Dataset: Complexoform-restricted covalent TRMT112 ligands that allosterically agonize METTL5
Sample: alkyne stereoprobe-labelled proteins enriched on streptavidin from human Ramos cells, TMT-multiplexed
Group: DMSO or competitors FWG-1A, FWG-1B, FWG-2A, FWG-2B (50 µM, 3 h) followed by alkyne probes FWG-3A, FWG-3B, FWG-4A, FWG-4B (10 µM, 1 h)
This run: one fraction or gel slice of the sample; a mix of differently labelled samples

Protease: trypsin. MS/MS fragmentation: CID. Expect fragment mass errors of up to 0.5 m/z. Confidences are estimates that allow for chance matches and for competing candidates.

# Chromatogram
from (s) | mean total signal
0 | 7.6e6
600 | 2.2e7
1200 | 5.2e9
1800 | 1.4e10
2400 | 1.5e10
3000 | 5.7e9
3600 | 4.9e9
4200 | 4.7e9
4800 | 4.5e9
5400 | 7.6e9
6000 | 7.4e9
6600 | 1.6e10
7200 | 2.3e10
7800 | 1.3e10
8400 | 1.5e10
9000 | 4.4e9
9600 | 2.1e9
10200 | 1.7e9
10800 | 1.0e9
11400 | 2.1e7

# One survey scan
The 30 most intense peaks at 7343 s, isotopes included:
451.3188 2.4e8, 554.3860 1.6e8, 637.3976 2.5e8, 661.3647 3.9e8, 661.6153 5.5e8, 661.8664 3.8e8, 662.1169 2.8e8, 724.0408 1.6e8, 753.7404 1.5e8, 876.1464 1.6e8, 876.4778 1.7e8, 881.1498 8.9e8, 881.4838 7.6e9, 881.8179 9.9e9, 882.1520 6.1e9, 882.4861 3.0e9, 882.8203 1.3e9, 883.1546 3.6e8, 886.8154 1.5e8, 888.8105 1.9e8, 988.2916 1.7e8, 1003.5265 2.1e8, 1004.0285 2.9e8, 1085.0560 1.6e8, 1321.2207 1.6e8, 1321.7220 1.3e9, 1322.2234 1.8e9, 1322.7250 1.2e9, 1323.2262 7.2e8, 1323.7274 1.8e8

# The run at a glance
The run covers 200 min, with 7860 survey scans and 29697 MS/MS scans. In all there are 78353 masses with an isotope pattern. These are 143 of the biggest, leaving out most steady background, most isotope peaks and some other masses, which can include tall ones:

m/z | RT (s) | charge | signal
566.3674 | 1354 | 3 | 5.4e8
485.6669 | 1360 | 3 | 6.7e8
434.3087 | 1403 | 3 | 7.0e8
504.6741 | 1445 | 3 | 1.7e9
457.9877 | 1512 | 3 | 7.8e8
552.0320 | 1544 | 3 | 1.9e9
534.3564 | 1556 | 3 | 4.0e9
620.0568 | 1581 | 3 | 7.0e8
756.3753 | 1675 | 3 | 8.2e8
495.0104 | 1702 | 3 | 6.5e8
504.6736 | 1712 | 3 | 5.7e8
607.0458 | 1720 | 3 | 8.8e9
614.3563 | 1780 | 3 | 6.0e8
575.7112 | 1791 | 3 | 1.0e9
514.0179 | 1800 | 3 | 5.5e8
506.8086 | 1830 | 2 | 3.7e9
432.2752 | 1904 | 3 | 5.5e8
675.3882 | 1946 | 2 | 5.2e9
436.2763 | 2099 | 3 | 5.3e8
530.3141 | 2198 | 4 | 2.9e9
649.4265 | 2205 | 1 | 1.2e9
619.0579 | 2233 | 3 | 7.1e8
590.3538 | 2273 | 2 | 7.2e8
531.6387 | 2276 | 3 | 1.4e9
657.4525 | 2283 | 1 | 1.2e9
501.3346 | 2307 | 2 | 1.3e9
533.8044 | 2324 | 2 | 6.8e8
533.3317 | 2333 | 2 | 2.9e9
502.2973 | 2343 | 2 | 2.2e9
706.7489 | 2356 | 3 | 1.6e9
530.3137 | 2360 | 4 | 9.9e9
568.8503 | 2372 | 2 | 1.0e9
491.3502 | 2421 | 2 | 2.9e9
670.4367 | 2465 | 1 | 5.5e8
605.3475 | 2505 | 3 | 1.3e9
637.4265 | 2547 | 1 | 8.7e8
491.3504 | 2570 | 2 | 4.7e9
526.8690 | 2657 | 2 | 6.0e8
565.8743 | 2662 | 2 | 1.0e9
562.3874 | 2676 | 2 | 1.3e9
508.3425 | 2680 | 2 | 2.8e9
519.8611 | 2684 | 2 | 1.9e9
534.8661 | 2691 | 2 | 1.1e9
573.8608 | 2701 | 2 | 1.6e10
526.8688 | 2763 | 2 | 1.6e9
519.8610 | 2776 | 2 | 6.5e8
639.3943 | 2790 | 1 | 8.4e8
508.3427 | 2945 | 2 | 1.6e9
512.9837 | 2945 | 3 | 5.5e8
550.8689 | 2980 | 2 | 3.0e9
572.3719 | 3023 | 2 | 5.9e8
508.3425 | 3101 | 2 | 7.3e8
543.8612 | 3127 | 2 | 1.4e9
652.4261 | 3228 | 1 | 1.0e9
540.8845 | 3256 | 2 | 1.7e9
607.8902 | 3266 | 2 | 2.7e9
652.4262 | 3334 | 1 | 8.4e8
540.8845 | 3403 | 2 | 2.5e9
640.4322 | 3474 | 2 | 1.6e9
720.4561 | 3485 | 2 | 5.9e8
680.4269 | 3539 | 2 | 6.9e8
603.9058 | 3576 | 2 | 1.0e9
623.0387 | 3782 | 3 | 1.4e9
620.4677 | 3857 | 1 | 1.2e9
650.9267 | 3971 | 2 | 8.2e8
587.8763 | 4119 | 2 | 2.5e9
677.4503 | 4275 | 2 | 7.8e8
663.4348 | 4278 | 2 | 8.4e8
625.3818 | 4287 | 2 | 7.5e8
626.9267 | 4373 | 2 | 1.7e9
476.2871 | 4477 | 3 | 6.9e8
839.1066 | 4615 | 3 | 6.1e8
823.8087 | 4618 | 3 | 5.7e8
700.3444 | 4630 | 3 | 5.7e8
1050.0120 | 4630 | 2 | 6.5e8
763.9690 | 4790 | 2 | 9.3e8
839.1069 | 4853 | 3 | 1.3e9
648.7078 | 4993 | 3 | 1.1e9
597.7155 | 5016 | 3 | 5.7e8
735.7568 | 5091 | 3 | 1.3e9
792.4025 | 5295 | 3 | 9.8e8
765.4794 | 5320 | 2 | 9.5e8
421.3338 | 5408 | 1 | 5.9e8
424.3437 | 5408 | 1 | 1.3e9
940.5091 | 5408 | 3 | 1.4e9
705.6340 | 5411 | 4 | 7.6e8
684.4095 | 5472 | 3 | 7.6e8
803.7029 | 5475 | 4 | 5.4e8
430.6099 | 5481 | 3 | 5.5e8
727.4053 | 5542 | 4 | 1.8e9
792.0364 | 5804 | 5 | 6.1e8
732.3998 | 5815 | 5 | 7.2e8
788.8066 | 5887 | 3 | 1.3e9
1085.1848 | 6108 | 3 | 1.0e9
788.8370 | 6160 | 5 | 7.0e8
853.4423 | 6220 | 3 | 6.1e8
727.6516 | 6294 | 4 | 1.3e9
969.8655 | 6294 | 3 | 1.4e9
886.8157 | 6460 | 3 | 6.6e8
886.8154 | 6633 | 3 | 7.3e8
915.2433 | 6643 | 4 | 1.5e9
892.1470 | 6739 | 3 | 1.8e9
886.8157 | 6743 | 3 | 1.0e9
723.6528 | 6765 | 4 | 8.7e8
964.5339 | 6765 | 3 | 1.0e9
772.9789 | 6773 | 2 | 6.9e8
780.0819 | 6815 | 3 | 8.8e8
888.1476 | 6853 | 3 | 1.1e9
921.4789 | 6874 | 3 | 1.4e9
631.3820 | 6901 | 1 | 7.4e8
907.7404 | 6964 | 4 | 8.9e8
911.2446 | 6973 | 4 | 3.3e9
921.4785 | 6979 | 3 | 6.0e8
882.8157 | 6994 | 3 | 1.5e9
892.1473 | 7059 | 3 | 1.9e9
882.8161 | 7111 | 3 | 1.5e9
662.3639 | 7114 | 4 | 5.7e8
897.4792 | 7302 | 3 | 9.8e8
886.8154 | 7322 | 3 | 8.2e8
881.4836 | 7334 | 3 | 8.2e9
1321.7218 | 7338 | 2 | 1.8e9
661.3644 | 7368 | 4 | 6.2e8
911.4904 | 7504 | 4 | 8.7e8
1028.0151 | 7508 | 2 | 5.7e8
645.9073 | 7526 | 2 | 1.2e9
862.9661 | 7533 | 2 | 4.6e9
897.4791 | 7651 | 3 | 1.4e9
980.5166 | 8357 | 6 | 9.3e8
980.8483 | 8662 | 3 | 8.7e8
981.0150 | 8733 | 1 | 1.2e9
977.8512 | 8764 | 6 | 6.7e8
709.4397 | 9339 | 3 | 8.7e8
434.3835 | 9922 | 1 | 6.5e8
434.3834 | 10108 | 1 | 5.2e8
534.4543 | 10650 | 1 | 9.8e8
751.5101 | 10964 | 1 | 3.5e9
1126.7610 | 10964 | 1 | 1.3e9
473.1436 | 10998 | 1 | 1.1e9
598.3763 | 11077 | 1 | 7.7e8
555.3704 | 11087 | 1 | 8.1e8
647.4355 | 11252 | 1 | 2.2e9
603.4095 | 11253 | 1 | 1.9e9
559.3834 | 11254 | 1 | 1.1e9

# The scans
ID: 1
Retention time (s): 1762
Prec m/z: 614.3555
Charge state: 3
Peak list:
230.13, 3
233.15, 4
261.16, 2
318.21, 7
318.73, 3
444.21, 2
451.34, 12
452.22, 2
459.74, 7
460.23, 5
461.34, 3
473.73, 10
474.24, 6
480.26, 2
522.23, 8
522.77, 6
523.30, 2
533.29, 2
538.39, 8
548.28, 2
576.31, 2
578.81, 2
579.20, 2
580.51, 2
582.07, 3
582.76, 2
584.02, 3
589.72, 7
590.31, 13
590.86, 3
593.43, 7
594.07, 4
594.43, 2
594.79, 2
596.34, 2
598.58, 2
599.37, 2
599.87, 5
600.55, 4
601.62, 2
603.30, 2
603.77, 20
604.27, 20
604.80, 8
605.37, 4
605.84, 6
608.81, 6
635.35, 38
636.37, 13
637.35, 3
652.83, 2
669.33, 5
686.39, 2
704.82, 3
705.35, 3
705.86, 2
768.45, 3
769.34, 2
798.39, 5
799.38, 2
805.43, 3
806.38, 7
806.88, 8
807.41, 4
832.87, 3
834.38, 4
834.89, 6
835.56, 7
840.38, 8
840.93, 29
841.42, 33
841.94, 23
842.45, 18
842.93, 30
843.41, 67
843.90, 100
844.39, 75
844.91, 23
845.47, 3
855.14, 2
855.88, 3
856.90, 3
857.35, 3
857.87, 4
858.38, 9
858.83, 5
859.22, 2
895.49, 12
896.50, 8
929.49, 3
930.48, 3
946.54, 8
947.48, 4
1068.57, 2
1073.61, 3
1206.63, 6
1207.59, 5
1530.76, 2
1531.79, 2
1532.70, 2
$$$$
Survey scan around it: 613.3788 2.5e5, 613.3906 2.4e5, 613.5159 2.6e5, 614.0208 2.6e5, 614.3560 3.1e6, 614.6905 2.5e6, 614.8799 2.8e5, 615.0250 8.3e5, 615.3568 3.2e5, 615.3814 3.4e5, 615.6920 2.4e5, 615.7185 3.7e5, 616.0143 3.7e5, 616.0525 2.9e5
Top candidate: (tmtpro)-RPQPYPYPSK(tmtpro)
Probability correct: 90%
Next best: none found
Fragment ions:
m/z 318.21: y3++
m/z 451.34: y1
m/z 452.22: y1 isotope
m/z 473.73: b5++
m/z 538.39: y2
m/z 603.77: b7++
m/z 635.35: y3
m/z 636.37: y3 isotope
m/z 686.39: b3
m/z 798.39: y4
m/z 799.38: y4 isotope
m/z 895.49: y5
m/z 896.50: y5 isotope
m/z 929.49: b5-NH3
m/z 946.54: b5
m/z 947.48: b5 isotope
m/z 1206.63: b7
m/z 1207.59: b7 isotope

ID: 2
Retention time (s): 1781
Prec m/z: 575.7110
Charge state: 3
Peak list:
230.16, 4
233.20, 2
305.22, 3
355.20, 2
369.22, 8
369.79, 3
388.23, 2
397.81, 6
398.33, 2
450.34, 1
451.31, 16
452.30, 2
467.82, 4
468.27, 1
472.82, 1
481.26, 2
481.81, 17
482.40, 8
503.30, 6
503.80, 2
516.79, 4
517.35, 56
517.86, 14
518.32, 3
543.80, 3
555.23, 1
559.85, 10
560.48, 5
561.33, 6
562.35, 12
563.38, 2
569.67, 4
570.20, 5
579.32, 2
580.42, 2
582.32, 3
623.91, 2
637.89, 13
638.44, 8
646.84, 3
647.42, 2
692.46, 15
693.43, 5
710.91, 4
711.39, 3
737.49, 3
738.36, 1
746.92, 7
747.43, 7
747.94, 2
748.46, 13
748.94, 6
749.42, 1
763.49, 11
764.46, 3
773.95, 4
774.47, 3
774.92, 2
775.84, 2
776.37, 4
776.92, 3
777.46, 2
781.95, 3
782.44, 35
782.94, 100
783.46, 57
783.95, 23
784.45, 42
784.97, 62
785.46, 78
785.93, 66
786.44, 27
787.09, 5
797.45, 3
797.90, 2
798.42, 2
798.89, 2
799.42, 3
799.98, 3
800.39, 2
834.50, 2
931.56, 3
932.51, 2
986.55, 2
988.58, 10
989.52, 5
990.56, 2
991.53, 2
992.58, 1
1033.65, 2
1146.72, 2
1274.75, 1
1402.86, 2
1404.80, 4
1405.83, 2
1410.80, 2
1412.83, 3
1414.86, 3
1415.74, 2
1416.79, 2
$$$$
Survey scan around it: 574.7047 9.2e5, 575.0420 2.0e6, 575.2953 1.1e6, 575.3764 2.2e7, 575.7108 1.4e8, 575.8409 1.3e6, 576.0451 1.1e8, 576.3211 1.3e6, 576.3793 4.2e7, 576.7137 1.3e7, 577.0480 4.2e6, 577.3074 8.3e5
Top candidate: (tmtpro)-K(tmtpro)GPAAIQK(tmtpro)
Probability correct: 99%
Next best: none found
Fragment ions:
m/z 369.22: b1++
m/z 397.81: b2++
m/z 451.31: y1
m/z 452.30: y1 isotope
m/z 481.81: b4++
m/z 517.35: b5++
m/z 561.33: y2-H2O
m/z 562.35: y2-NH3
m/z 563.38: y2-NH3 isotope
m/z 637.89: b7++
m/z 692.46: y3
m/z 693.43: y3 isotope
m/z 737.49: b1
m/z 738.36: b1 isotope
m/z 763.49: y4
m/z 764.46: y4 isotope
m/z 931.56: y6
m/z 932.51: y6 isotope
m/z 988.58: y7
m/z 989.52: y7 isotope
m/z 1146.72: b6

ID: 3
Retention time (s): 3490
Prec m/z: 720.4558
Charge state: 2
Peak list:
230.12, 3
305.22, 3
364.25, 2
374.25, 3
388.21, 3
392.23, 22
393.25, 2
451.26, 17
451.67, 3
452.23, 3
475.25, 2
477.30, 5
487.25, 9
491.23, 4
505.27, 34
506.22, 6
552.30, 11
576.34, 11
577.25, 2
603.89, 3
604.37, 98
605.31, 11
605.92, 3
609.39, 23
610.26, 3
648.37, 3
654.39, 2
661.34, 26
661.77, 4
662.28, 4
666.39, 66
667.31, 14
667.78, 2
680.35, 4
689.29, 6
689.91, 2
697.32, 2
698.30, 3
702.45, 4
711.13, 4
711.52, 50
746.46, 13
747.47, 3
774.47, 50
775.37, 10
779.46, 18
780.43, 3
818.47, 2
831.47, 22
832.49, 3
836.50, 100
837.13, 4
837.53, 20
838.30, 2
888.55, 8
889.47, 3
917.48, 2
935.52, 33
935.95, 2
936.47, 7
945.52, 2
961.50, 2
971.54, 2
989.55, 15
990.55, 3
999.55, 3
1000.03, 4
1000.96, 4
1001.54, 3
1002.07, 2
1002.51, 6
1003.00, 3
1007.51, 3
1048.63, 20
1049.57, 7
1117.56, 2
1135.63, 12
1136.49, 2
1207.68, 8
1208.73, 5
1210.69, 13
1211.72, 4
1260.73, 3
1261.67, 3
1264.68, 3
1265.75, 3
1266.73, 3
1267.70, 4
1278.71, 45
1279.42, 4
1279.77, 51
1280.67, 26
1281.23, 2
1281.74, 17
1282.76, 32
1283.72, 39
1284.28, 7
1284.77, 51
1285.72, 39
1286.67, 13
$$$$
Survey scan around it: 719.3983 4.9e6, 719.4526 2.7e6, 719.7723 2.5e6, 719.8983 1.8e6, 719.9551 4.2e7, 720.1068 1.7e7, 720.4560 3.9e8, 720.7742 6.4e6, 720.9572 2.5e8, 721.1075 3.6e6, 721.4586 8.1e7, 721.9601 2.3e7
Top candidate: (tmtpro)-SLVGLGGTK(tmtpro)
Probability correct: 99%
Next best: none found
Fragment ions:
m/z 364.25: a1
m/z 392.23: b1
m/z 393.25: b1 isotope
m/z 451.26: y1
m/z 477.30: a2
m/z 487.25: b2-H2O
m/z 505.27: b2
m/z 506.22: b2 isotope
m/z 552.30: y2
m/z 576.34: a3
m/z 604.37: b3
m/z 605.31: b3 isotope
m/z 609.39: y3
m/z 610.26: y3 isotope
m/z 648.37: y4-H2O
m/z 661.34: b4
m/z 666.39: y4
m/z 667.31: y4 isotope
m/z 711.52: parent-H2O++
m/z 746.46: a5
m/z 774.47: b5
m/z 775.37: b5 isotope
m/z 779.46: y5
m/z 780.43: y5 isotope
m/z 818.47: y6-H2O
m/z 831.47: b6
m/z 832.49: b6 isotope
m/z 836.50: y6
m/z 888.55: b7
m/z 889.47: b7 isotope
m/z 917.48: y7-H2O
m/z 935.52: y7
m/z 971.54: b8-H2O
m/z 989.55: b8
m/z 990.55: b8 isotope
m/z 1048.63: y8
m/z 1049.57: y8 isotope

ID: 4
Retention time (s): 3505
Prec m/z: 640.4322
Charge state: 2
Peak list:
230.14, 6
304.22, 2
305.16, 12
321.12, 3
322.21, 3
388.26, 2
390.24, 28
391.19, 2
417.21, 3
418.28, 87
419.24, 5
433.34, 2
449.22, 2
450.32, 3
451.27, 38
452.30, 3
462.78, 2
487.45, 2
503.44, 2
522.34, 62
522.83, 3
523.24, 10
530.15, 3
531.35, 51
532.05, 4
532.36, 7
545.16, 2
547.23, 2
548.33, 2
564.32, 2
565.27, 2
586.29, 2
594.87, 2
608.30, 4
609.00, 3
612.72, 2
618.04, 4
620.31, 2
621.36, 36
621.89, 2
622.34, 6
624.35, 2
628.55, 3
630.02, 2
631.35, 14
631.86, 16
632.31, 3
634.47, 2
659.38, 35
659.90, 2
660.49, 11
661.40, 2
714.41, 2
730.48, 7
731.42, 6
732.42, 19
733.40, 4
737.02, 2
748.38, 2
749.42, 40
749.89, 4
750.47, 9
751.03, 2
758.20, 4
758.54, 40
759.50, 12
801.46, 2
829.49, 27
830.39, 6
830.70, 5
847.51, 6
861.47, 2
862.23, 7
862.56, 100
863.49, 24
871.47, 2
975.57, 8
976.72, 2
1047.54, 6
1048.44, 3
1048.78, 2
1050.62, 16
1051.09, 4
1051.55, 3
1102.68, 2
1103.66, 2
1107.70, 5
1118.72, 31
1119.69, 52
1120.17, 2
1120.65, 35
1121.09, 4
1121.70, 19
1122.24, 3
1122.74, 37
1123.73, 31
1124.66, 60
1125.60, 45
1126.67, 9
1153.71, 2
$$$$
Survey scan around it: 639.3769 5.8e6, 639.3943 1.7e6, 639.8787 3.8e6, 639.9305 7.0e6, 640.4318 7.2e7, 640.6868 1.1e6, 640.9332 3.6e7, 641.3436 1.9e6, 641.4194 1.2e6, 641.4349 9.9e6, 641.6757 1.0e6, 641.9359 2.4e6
Top candidate: (tmtpro)-ILGAVAK(tmtpro)
Probability correct: 35%
Next best: (tmtpro)-IIGAVAK(tmtpro) 35%; (tmtpro)-LLAGAVK(tmtpro) 10%
Fragment ions (top candidate):
m/z 390.24: a1
m/z 418.28: b1
m/z 419.24: b1 isotope
m/z 451.27: y1
m/z 452.30: y1 isotope
m/z 503.44: a2
m/z 522.34: y2
m/z 531.35: b2
m/z 621.36: y3
m/z 631.35: parent-H2O++
m/z 659.38: b4
m/z 730.48: a5
m/z 732.42: y5-NH3
m/z 733.40: y5-NH3 isotope
m/z 749.42: y5
m/z 758.54: b5
m/z 759.50: b5 isotope
m/z 829.49: b6
m/z 830.39: b6 isotope
m/z 862.56: y6
m/z 863.49: y6 isotope

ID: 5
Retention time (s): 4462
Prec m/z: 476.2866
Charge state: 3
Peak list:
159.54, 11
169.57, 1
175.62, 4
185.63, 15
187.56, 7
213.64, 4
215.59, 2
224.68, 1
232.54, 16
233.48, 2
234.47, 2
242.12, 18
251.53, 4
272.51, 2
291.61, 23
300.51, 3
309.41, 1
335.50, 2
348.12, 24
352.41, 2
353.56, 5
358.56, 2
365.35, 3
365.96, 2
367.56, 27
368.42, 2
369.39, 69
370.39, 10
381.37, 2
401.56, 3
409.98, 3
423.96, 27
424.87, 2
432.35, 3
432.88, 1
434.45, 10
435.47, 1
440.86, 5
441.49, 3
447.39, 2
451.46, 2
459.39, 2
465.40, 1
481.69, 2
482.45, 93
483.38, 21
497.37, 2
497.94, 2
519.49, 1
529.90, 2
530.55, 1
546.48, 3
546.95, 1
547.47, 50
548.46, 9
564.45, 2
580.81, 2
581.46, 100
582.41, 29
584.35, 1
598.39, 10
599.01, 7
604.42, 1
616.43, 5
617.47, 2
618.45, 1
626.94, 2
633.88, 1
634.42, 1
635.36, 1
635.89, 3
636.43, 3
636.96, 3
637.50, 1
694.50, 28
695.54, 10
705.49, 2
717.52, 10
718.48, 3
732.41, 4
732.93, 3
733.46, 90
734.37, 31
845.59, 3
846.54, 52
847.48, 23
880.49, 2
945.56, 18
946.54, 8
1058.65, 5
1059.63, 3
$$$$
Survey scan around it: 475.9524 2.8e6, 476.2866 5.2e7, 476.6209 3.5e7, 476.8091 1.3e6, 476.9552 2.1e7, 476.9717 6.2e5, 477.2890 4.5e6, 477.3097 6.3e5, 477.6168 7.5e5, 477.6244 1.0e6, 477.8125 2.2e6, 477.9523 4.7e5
Top candidate: (tmtpro)-ELWLVIHGR
Probability correct: 99%
Next best: none found
Fragment ions:
m/z 232.54: y6+++ or y2
m/z 242.12: y4++
m/z 291.61: y5++
m/z 348.12: y6++
m/z 367.56: b3++
m/z 369.39: y3
m/z 370.39: y3 isotope
m/z 423.96: b4++
m/z 434.45: b1
m/z 435.47: b1 isotope
m/z 440.86: y7++
m/z 482.45: y4
m/z 483.38: y4 isotope
m/z 547.47: b2
m/z 548.46: b2 isotope
m/z 564.45: y5-NH3
m/z 581.46: y5
m/z 582.41: y5 isotope
m/z 598.39: b7++
m/z 694.50: y6
m/z 695.54: y6 isotope
m/z 705.49: a3
m/z 733.46: b3
m/z 734.37: b3 isotope
m/z 846.54: b4
m/z 847.48: b4 isotope
m/z 945.56: b5
m/z 946.54: b5 isotope
m/z 1058.65: b6
m/z 1059.63: b6 isotope

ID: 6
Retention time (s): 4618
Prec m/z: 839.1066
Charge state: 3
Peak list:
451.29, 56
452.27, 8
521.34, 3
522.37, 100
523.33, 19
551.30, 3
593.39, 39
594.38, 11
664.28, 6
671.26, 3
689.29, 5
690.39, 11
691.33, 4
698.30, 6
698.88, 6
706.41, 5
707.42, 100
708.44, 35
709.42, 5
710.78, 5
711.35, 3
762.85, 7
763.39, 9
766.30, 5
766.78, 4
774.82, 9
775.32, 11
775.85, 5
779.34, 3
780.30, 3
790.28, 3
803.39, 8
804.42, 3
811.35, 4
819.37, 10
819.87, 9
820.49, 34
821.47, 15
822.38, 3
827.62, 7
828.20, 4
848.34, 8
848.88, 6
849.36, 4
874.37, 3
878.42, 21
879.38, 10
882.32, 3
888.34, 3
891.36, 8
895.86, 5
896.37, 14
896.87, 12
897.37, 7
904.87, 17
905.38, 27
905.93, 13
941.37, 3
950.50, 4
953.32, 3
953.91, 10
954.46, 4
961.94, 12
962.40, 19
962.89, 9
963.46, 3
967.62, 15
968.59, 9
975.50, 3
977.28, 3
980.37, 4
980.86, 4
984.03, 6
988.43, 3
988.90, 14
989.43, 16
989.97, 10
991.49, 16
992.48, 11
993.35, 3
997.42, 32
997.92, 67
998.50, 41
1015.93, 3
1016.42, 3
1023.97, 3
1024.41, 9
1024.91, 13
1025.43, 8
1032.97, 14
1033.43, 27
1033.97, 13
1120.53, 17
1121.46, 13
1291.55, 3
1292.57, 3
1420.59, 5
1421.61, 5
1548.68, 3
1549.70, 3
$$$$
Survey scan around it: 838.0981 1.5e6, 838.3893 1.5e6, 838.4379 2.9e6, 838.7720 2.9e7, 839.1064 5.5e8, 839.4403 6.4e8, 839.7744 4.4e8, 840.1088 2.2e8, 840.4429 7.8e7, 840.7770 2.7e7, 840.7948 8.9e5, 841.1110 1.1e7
Top candidate: LGEHNIDVLEGNEQFINAAK(tmtpro)
Probability correct: 99%
Next best: none found
Fragment ions:
m/z 451.29: y1
m/z 452.27: y1 isotope
m/z 522.37: y2
m/z 523.33: y2 isotope
m/z 551.30: b5
m/z 593.39: y3
m/z 594.38: y3 isotope
m/z 664.28: b6
m/z 690.39: y4-NH3
m/z 691.33: y4-NH3 isotope
m/z 698.30: y10++
m/z 707.42: y4
m/z 708.44: y4 isotope
m/z 710.78: b13++
m/z 763.39: y11++
m/z 775.32: b14++
m/z 779.34: b7
m/z 803.39: y5-NH3
m/z 804.42: y5-NH3 isotope
m/z 819.37: y12++
m/z 820.49: y5
m/z 821.47: y5 isotope
m/z 848.34: b15++
m/z 878.42: b8
m/z 879.38: b8 isotope
m/z 905.38: b16++
m/z 950.50: y6-NH3
m/z 962.40: b17++
m/z 967.62: y6
m/z 968.59: y6 isotope
m/z 991.49: b9
m/z 992.48: b9 isotope
m/z 997.92: b18++
m/z 1033.43: b19++
m/z 1120.53: b10
m/z 1121.46: b10 isotope
m/z 1291.55: b12
m/z 1292.57: b12 isotope
m/z 1420.59: b13
m/z 1421.61: b13 isotope
m/z 1548.68: b14
m/z 1549.70: b14 isotope

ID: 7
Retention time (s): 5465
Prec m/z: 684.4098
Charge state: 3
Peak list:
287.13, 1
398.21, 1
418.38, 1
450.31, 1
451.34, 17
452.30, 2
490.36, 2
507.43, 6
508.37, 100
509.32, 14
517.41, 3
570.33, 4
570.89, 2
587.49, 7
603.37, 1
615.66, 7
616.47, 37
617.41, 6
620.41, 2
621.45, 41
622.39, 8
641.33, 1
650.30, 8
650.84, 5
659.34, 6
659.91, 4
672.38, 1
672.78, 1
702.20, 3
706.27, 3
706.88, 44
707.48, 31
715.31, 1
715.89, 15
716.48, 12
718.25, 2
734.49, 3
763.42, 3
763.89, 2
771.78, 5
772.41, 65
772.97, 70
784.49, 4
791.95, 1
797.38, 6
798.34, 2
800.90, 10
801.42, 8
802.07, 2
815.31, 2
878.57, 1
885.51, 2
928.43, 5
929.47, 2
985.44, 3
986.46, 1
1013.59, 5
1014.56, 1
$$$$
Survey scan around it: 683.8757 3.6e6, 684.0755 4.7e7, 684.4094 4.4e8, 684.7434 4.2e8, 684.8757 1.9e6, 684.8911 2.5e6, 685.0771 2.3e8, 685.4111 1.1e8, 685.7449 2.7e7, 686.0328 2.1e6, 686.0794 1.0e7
Top candidate: (tmtpro)-LVVPATQC(cam)GSLIGK(tmtpro)
Probability correct: 99%
Next best: none found
Fragment ions:
m/z 451.34: y1
m/z 452.30: y1 isotope
m/z 507.43: b7++
m/z 508.37: y2
m/z 509.32: y2 isotope
m/z 517.41: b2
m/z 587.49: b8++
m/z 616.47: b3
m/z 617.41: b3 isotope
m/z 621.45: y3
m/z 622.39: y3 isotope
m/z 650.30: b10-H2O++
m/z 659.34: b10++
m/z 706.88: b11-H2O++
m/z 715.89: b11++
m/z 734.49: y4
m/z 763.42: b12-H2O++
m/z 772.41: b12++
m/z 784.49: b5
m/z 800.90: b13++
m/z 885.51: b6
m/z 1013.59: b7
m/z 1014.56: b7 isotope

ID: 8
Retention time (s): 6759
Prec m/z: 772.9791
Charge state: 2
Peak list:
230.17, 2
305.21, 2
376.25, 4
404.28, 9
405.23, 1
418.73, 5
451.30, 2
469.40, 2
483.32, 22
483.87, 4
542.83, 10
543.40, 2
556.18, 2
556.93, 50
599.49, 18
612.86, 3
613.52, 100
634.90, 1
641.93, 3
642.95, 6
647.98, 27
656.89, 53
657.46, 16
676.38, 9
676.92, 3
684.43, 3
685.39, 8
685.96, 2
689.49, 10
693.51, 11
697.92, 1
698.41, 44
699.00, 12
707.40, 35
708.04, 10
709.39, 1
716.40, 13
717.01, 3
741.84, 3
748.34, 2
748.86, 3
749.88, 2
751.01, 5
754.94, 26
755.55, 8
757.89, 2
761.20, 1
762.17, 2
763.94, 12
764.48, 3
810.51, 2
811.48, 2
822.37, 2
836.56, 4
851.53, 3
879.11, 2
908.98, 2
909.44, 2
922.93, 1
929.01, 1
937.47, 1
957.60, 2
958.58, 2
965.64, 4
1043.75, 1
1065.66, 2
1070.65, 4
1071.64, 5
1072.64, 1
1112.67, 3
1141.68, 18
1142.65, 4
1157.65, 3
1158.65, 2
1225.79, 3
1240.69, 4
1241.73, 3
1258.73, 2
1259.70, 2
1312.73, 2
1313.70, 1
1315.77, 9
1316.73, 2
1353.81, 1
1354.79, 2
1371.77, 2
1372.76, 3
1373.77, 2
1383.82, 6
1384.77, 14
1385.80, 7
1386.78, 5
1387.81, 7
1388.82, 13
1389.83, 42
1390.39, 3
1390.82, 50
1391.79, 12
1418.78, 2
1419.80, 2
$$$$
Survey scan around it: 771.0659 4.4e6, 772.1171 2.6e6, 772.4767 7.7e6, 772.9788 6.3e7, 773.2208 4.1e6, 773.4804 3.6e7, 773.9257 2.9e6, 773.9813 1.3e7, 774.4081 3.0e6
Top candidate: (tmtpro)-VK(tmtpro)EFLSTL
Probability correct: 98%
Next best: none found
Fragment ions:
m/z 376.25: a1
m/z 404.28: b1
m/z 405.23: b1 isotope
m/z 556.93: b4++
m/z 613.52: b5++
m/z 656.89: b6++
m/z 707.40: b7++
m/z 763.94: parent-H2O++
m/z 836.56: b2
m/z 965.64: b3
m/z 1112.67: b4
m/z 1141.68: y7
m/z 1142.65: y7 isotope
m/z 1225.79: b5

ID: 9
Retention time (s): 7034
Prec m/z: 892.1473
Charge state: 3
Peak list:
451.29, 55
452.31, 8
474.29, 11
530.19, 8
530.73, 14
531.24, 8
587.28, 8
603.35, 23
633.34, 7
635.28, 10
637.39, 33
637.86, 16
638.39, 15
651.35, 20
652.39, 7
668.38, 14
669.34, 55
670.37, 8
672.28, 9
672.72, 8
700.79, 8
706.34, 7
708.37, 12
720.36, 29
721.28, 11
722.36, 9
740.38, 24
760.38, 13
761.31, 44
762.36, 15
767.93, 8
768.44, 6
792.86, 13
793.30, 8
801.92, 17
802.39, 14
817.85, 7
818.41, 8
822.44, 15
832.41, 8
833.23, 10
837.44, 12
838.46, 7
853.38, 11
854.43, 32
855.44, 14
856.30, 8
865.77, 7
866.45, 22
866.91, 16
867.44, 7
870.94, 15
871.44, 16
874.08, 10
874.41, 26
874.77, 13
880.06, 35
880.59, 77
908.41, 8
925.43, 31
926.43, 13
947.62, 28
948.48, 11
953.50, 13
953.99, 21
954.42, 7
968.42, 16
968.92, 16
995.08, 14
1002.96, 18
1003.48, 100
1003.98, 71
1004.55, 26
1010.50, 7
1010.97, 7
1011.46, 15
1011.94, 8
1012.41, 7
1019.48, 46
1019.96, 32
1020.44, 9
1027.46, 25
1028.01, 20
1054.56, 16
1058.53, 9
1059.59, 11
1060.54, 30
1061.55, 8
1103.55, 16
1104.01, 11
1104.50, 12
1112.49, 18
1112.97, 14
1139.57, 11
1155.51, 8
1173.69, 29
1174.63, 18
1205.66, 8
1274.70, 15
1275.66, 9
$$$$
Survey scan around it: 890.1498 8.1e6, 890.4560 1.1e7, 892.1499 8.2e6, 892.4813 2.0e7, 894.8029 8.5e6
Top candidate: (tmtpro)-INTQWLLTSGTTEANAW(diox)K(tmtpro)
Probability correct: 90%
Next best: none found
Fragment ions:
m/z 451.29: y1
m/z 452.31: y1 isotope
m/z 633.34: b3
m/z 651.35: y2-H2O
m/z 669.34: y2
m/z 670.37: y2 isotope
m/z 740.38: y3
m/z 760.38: b11++
m/z 761.31: b4
m/z 762.36: b4 isotope
m/z 837.44: y4-NH3
m/z 838.46: y4-NH3 isotope
m/z 854.43: y4
m/z 855.44: y4 isotope
m/z 908.41: y5-NH3
m/z 925.43: y5
m/z 926.43: y5 isotope
m/z 1003.48: b16++
m/z 1054.56: y6
m/z 1060.54: b6
m/z 1061.55: b6 isotope
m/z 1112.49: b17++
m/z 1155.51: y7
m/z 1173.69: b7
m/z 1174.63: b7 isotope
m/z 1274.70: b8
m/z 1275.66: b8 isotope

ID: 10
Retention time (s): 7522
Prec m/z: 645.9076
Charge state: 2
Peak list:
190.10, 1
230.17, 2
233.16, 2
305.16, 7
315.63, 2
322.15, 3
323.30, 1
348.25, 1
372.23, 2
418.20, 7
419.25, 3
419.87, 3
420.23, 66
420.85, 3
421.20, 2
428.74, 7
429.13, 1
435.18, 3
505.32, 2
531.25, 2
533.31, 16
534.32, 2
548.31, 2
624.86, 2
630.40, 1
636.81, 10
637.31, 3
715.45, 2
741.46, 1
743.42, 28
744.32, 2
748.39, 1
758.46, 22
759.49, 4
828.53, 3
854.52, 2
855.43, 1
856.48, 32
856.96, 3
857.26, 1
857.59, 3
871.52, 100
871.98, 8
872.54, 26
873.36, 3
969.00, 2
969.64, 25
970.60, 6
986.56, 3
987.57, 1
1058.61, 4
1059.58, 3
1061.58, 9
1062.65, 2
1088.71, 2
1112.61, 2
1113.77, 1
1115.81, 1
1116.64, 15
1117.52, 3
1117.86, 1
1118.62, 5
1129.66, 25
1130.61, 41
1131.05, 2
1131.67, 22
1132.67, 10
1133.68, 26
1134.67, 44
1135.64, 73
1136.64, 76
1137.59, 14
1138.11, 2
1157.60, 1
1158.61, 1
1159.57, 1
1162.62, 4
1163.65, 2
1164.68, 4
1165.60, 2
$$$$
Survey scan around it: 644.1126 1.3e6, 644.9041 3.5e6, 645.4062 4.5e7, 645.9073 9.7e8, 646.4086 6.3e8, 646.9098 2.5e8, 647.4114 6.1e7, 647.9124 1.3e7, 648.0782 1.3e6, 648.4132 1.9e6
Top candidate: (tmtpro)-DLPLLLFR
Probability correct: 99%
Next best: none found
Fragment ions:
m/z 305.16: y2-NH3
m/z 322.15: y2
m/z 418.20: y3-NH3
m/z 420.23: b1
m/z 435.18: y3
m/z 533.31: b2
m/z 534.32: b2 isotope
m/z 548.31: y4
m/z 636.81: parent-H2O++
m/z 715.45: a4
m/z 743.42: b4
m/z 744.32: b4 isotope
m/z 758.46: y6
m/z 759.49: y6 isotope
m/z 828.53: a5
m/z 856.48: b5
m/z 871.52: y7
m/z 969.64: b6
m/z 970.60: b6 isotope
m/z 1116.64: b7
m/z 1117.52: b7 isotope

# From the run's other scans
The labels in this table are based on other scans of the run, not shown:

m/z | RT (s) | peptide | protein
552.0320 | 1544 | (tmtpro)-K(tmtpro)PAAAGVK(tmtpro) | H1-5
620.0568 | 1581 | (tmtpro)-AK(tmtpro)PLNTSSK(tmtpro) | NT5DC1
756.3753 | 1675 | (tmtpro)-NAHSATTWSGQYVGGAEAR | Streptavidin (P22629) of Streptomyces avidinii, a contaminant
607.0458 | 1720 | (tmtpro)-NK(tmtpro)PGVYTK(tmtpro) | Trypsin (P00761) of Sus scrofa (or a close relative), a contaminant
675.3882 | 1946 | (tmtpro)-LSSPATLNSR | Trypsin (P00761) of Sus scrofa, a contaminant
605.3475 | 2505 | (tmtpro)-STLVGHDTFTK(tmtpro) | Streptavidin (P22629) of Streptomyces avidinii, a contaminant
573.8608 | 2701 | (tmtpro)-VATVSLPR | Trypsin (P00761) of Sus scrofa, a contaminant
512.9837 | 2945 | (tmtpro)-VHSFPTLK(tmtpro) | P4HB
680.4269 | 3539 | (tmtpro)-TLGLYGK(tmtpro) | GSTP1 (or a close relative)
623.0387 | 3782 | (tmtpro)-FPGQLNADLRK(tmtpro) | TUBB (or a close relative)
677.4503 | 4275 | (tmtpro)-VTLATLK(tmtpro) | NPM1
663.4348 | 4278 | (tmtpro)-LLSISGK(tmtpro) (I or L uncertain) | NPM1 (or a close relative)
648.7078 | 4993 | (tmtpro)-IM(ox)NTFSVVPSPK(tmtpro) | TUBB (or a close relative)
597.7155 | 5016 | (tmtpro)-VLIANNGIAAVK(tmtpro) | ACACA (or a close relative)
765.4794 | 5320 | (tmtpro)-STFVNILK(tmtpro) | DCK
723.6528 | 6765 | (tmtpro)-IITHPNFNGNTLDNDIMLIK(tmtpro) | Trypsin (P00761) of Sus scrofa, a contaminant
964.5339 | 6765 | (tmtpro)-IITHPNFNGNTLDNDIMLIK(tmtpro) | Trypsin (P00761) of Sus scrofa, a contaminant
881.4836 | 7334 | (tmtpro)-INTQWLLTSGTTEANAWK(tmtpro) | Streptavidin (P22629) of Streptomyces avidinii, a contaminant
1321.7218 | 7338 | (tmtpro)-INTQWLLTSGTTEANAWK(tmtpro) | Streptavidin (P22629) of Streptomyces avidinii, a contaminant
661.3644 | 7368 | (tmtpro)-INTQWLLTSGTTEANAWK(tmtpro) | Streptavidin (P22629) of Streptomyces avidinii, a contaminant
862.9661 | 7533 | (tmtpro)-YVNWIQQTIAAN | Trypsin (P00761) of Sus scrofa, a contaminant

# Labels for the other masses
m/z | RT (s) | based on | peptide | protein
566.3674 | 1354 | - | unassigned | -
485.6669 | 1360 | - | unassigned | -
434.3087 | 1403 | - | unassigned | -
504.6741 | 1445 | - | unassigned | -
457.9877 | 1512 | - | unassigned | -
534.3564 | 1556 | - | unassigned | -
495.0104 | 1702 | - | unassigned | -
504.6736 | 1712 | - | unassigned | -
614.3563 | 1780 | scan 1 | (tmtpro)-RPQPYPYPSK(tmtpro) | TMX1
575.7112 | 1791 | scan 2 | (tmtpro)-K(tmtpro)GPAAIQK(tmtpro) | KRT9 (or a close relative), a contaminant
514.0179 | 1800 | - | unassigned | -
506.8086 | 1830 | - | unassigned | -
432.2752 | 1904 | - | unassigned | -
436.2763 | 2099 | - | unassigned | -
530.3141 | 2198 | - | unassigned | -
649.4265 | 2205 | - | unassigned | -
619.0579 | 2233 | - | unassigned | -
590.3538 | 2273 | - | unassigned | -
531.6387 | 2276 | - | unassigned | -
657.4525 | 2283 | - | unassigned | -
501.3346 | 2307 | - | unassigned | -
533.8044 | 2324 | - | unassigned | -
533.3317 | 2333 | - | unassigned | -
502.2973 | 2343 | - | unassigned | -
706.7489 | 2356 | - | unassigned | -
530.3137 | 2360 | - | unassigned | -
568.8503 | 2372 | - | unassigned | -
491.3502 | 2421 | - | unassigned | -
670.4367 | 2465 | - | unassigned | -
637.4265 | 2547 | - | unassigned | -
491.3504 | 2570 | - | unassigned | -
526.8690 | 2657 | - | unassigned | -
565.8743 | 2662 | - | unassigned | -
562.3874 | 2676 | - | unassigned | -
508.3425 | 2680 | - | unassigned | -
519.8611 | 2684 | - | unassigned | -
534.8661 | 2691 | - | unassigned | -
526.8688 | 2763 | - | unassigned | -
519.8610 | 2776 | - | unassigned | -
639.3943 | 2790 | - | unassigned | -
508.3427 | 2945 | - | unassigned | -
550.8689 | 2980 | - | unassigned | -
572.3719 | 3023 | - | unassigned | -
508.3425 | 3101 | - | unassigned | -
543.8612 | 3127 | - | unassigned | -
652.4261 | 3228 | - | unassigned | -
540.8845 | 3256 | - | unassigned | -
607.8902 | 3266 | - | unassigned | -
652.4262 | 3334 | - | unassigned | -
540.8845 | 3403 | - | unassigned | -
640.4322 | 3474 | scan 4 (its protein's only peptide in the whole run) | (tmtpro)-ILGAVAK(tmtpro) (only a guess) | SLC25A17 (or a close relative), if the peptide is right (rests on one peptide)
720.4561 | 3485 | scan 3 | (tmtpro)-SLVGLGGTK(tmtpro) | KRT2 (or a close relative), a contaminant
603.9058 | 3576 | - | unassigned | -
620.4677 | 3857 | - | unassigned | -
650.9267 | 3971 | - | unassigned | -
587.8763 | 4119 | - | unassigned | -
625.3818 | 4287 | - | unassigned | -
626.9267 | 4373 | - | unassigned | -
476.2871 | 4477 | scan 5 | (tmtpro)-ELWLVIHGR | CYB5B
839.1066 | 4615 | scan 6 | LGEHNIDVLEGNEQFINAAK(tmtpro) | Trypsin (P00761) of Sus scrofa, a contaminant
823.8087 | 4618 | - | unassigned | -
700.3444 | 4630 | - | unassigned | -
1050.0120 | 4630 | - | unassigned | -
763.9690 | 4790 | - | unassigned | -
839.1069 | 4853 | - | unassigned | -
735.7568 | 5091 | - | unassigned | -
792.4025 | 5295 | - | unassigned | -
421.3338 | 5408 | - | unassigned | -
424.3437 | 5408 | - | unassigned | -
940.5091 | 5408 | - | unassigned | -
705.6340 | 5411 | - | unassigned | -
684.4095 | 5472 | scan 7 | (tmtpro)-LVVPATQC(cam)GSLIGK(tmtpro) | PCBP1
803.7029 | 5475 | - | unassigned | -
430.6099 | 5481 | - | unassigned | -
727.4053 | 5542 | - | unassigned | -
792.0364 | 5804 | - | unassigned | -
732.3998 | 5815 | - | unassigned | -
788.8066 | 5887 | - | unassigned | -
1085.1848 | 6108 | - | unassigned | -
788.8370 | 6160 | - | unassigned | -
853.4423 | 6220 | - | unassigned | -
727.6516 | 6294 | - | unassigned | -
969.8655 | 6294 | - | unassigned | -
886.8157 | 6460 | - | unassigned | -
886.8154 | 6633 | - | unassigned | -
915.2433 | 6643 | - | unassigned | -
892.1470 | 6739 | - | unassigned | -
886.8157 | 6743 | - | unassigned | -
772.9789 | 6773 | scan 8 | (tmtpro)-VK(tmtpro)EFLSTL | DCK
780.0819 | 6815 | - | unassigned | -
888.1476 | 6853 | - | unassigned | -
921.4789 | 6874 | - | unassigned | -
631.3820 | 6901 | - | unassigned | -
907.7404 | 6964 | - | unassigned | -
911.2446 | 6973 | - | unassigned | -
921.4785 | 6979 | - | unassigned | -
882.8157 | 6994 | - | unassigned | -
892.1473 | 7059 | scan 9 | (tmtpro)-INTQWLLTSGTTEANAW(diox)K(tmtpro) | Streptavidin (P22629) of Streptomyces avidinii, a contaminant
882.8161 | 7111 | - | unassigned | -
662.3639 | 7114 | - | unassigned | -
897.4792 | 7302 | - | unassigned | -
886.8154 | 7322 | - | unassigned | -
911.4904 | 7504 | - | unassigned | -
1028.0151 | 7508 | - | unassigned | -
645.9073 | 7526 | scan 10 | (tmtpro)-DLPLLLFR | PHGDH
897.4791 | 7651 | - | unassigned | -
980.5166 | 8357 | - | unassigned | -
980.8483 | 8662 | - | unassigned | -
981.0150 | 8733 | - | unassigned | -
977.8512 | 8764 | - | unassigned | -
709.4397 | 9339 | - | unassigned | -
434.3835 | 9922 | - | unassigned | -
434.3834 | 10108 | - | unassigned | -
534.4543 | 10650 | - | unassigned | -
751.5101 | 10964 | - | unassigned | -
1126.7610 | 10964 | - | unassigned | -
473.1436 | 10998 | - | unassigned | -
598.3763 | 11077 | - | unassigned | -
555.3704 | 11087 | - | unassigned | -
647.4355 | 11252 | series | likely an ethoxylated polymer, in a series 44.026 Da apart in neutral mass | -
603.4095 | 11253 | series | likely an ethoxylated polymer, in a series 44.026 Da apart in neutral mass | -
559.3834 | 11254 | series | likely an ethoxylated polymer, in a series 44.026 Da apart in neutral mass | -

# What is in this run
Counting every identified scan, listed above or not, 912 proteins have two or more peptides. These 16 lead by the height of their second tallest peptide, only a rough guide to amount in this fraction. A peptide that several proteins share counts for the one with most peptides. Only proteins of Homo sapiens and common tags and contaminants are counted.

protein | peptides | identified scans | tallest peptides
Trypsin (P00761, Sus scrofa), a common contaminant | 18 | 131 | 1.6e10 8.8e9 5.2e9
Tubulin beta chain (TUBB, P07437) | 33 | 126 | 1.9e9 1.4e9 1.1e9
Streptavidin (P22629, Streptomyces avidinii), a common contaminant | 18 | 132 | 8.2e9 1.3e9 8.2e8
Nucleophosmin (NPM1, P06748) | 9 | 19 | 8.4e8 7.8e8 2.0e8
Deoxycytidine kinase (DCK, P27707) | 7 | 12 | 9.5e8 6.9e8 6.2e7
Keratin, type II cytoskeletal 1 (KRT1, P04264), a common contaminant | 36 | 63 | 7.6e8 6.3e8 5.6e8
Keratin, type II cytoskeletal 2 epidermal (KRT2, P35908), a common contaminant | 20 | 32 | 5.9e8 5.1e8 4.1e8
Keratin, type I cytoskeletal 9 (KRT9, P35527), a common contaminant | 13 | 21 | 1.0e9 4.9e8 4.0e7
D-3-phosphoglycerate dehydrogenase (PHGDH, O43175) | 23 | 37 | 1.2e9 4.2e8 2.2e8
Tubulin alpha-1B chain (TUBA1B, P68363) (or a close relative) | 22 | 49 | 3.3e8 3.1e8 2.7e8
Keratin, type I cytoskeletal 10 (KRT10, P13645), a common contaminant | 31 | 47 | 5.0e8 3.1e8 1.9e8
GMP synthase [glutamine-hydrolyzing] (GMPS, P49915) | 16 | 22 | 3.2e8 3.0e8 5.2e7
Glutathione S-transferase omega-1 (GSTO1, P78417) | 11 | 19 | 4.3e8 3.0e8 6.4e7
Mitochondrial carrier homolog 2 (MTCH2, Q9Y6C9) | 9 | 19 | 4.4e8 2.9e8 2.1e8
Acetyl-CoA carboxylase 1 (ACACA, Q13085) | 77 | 127 | 5.7e8 2.4e8 2.3e8
Elongation factor 1-alpha 1 (EEF1A1, P68104) (or a close relative) | 14 | 27 | 3.2e8 2.4e8 8.6e7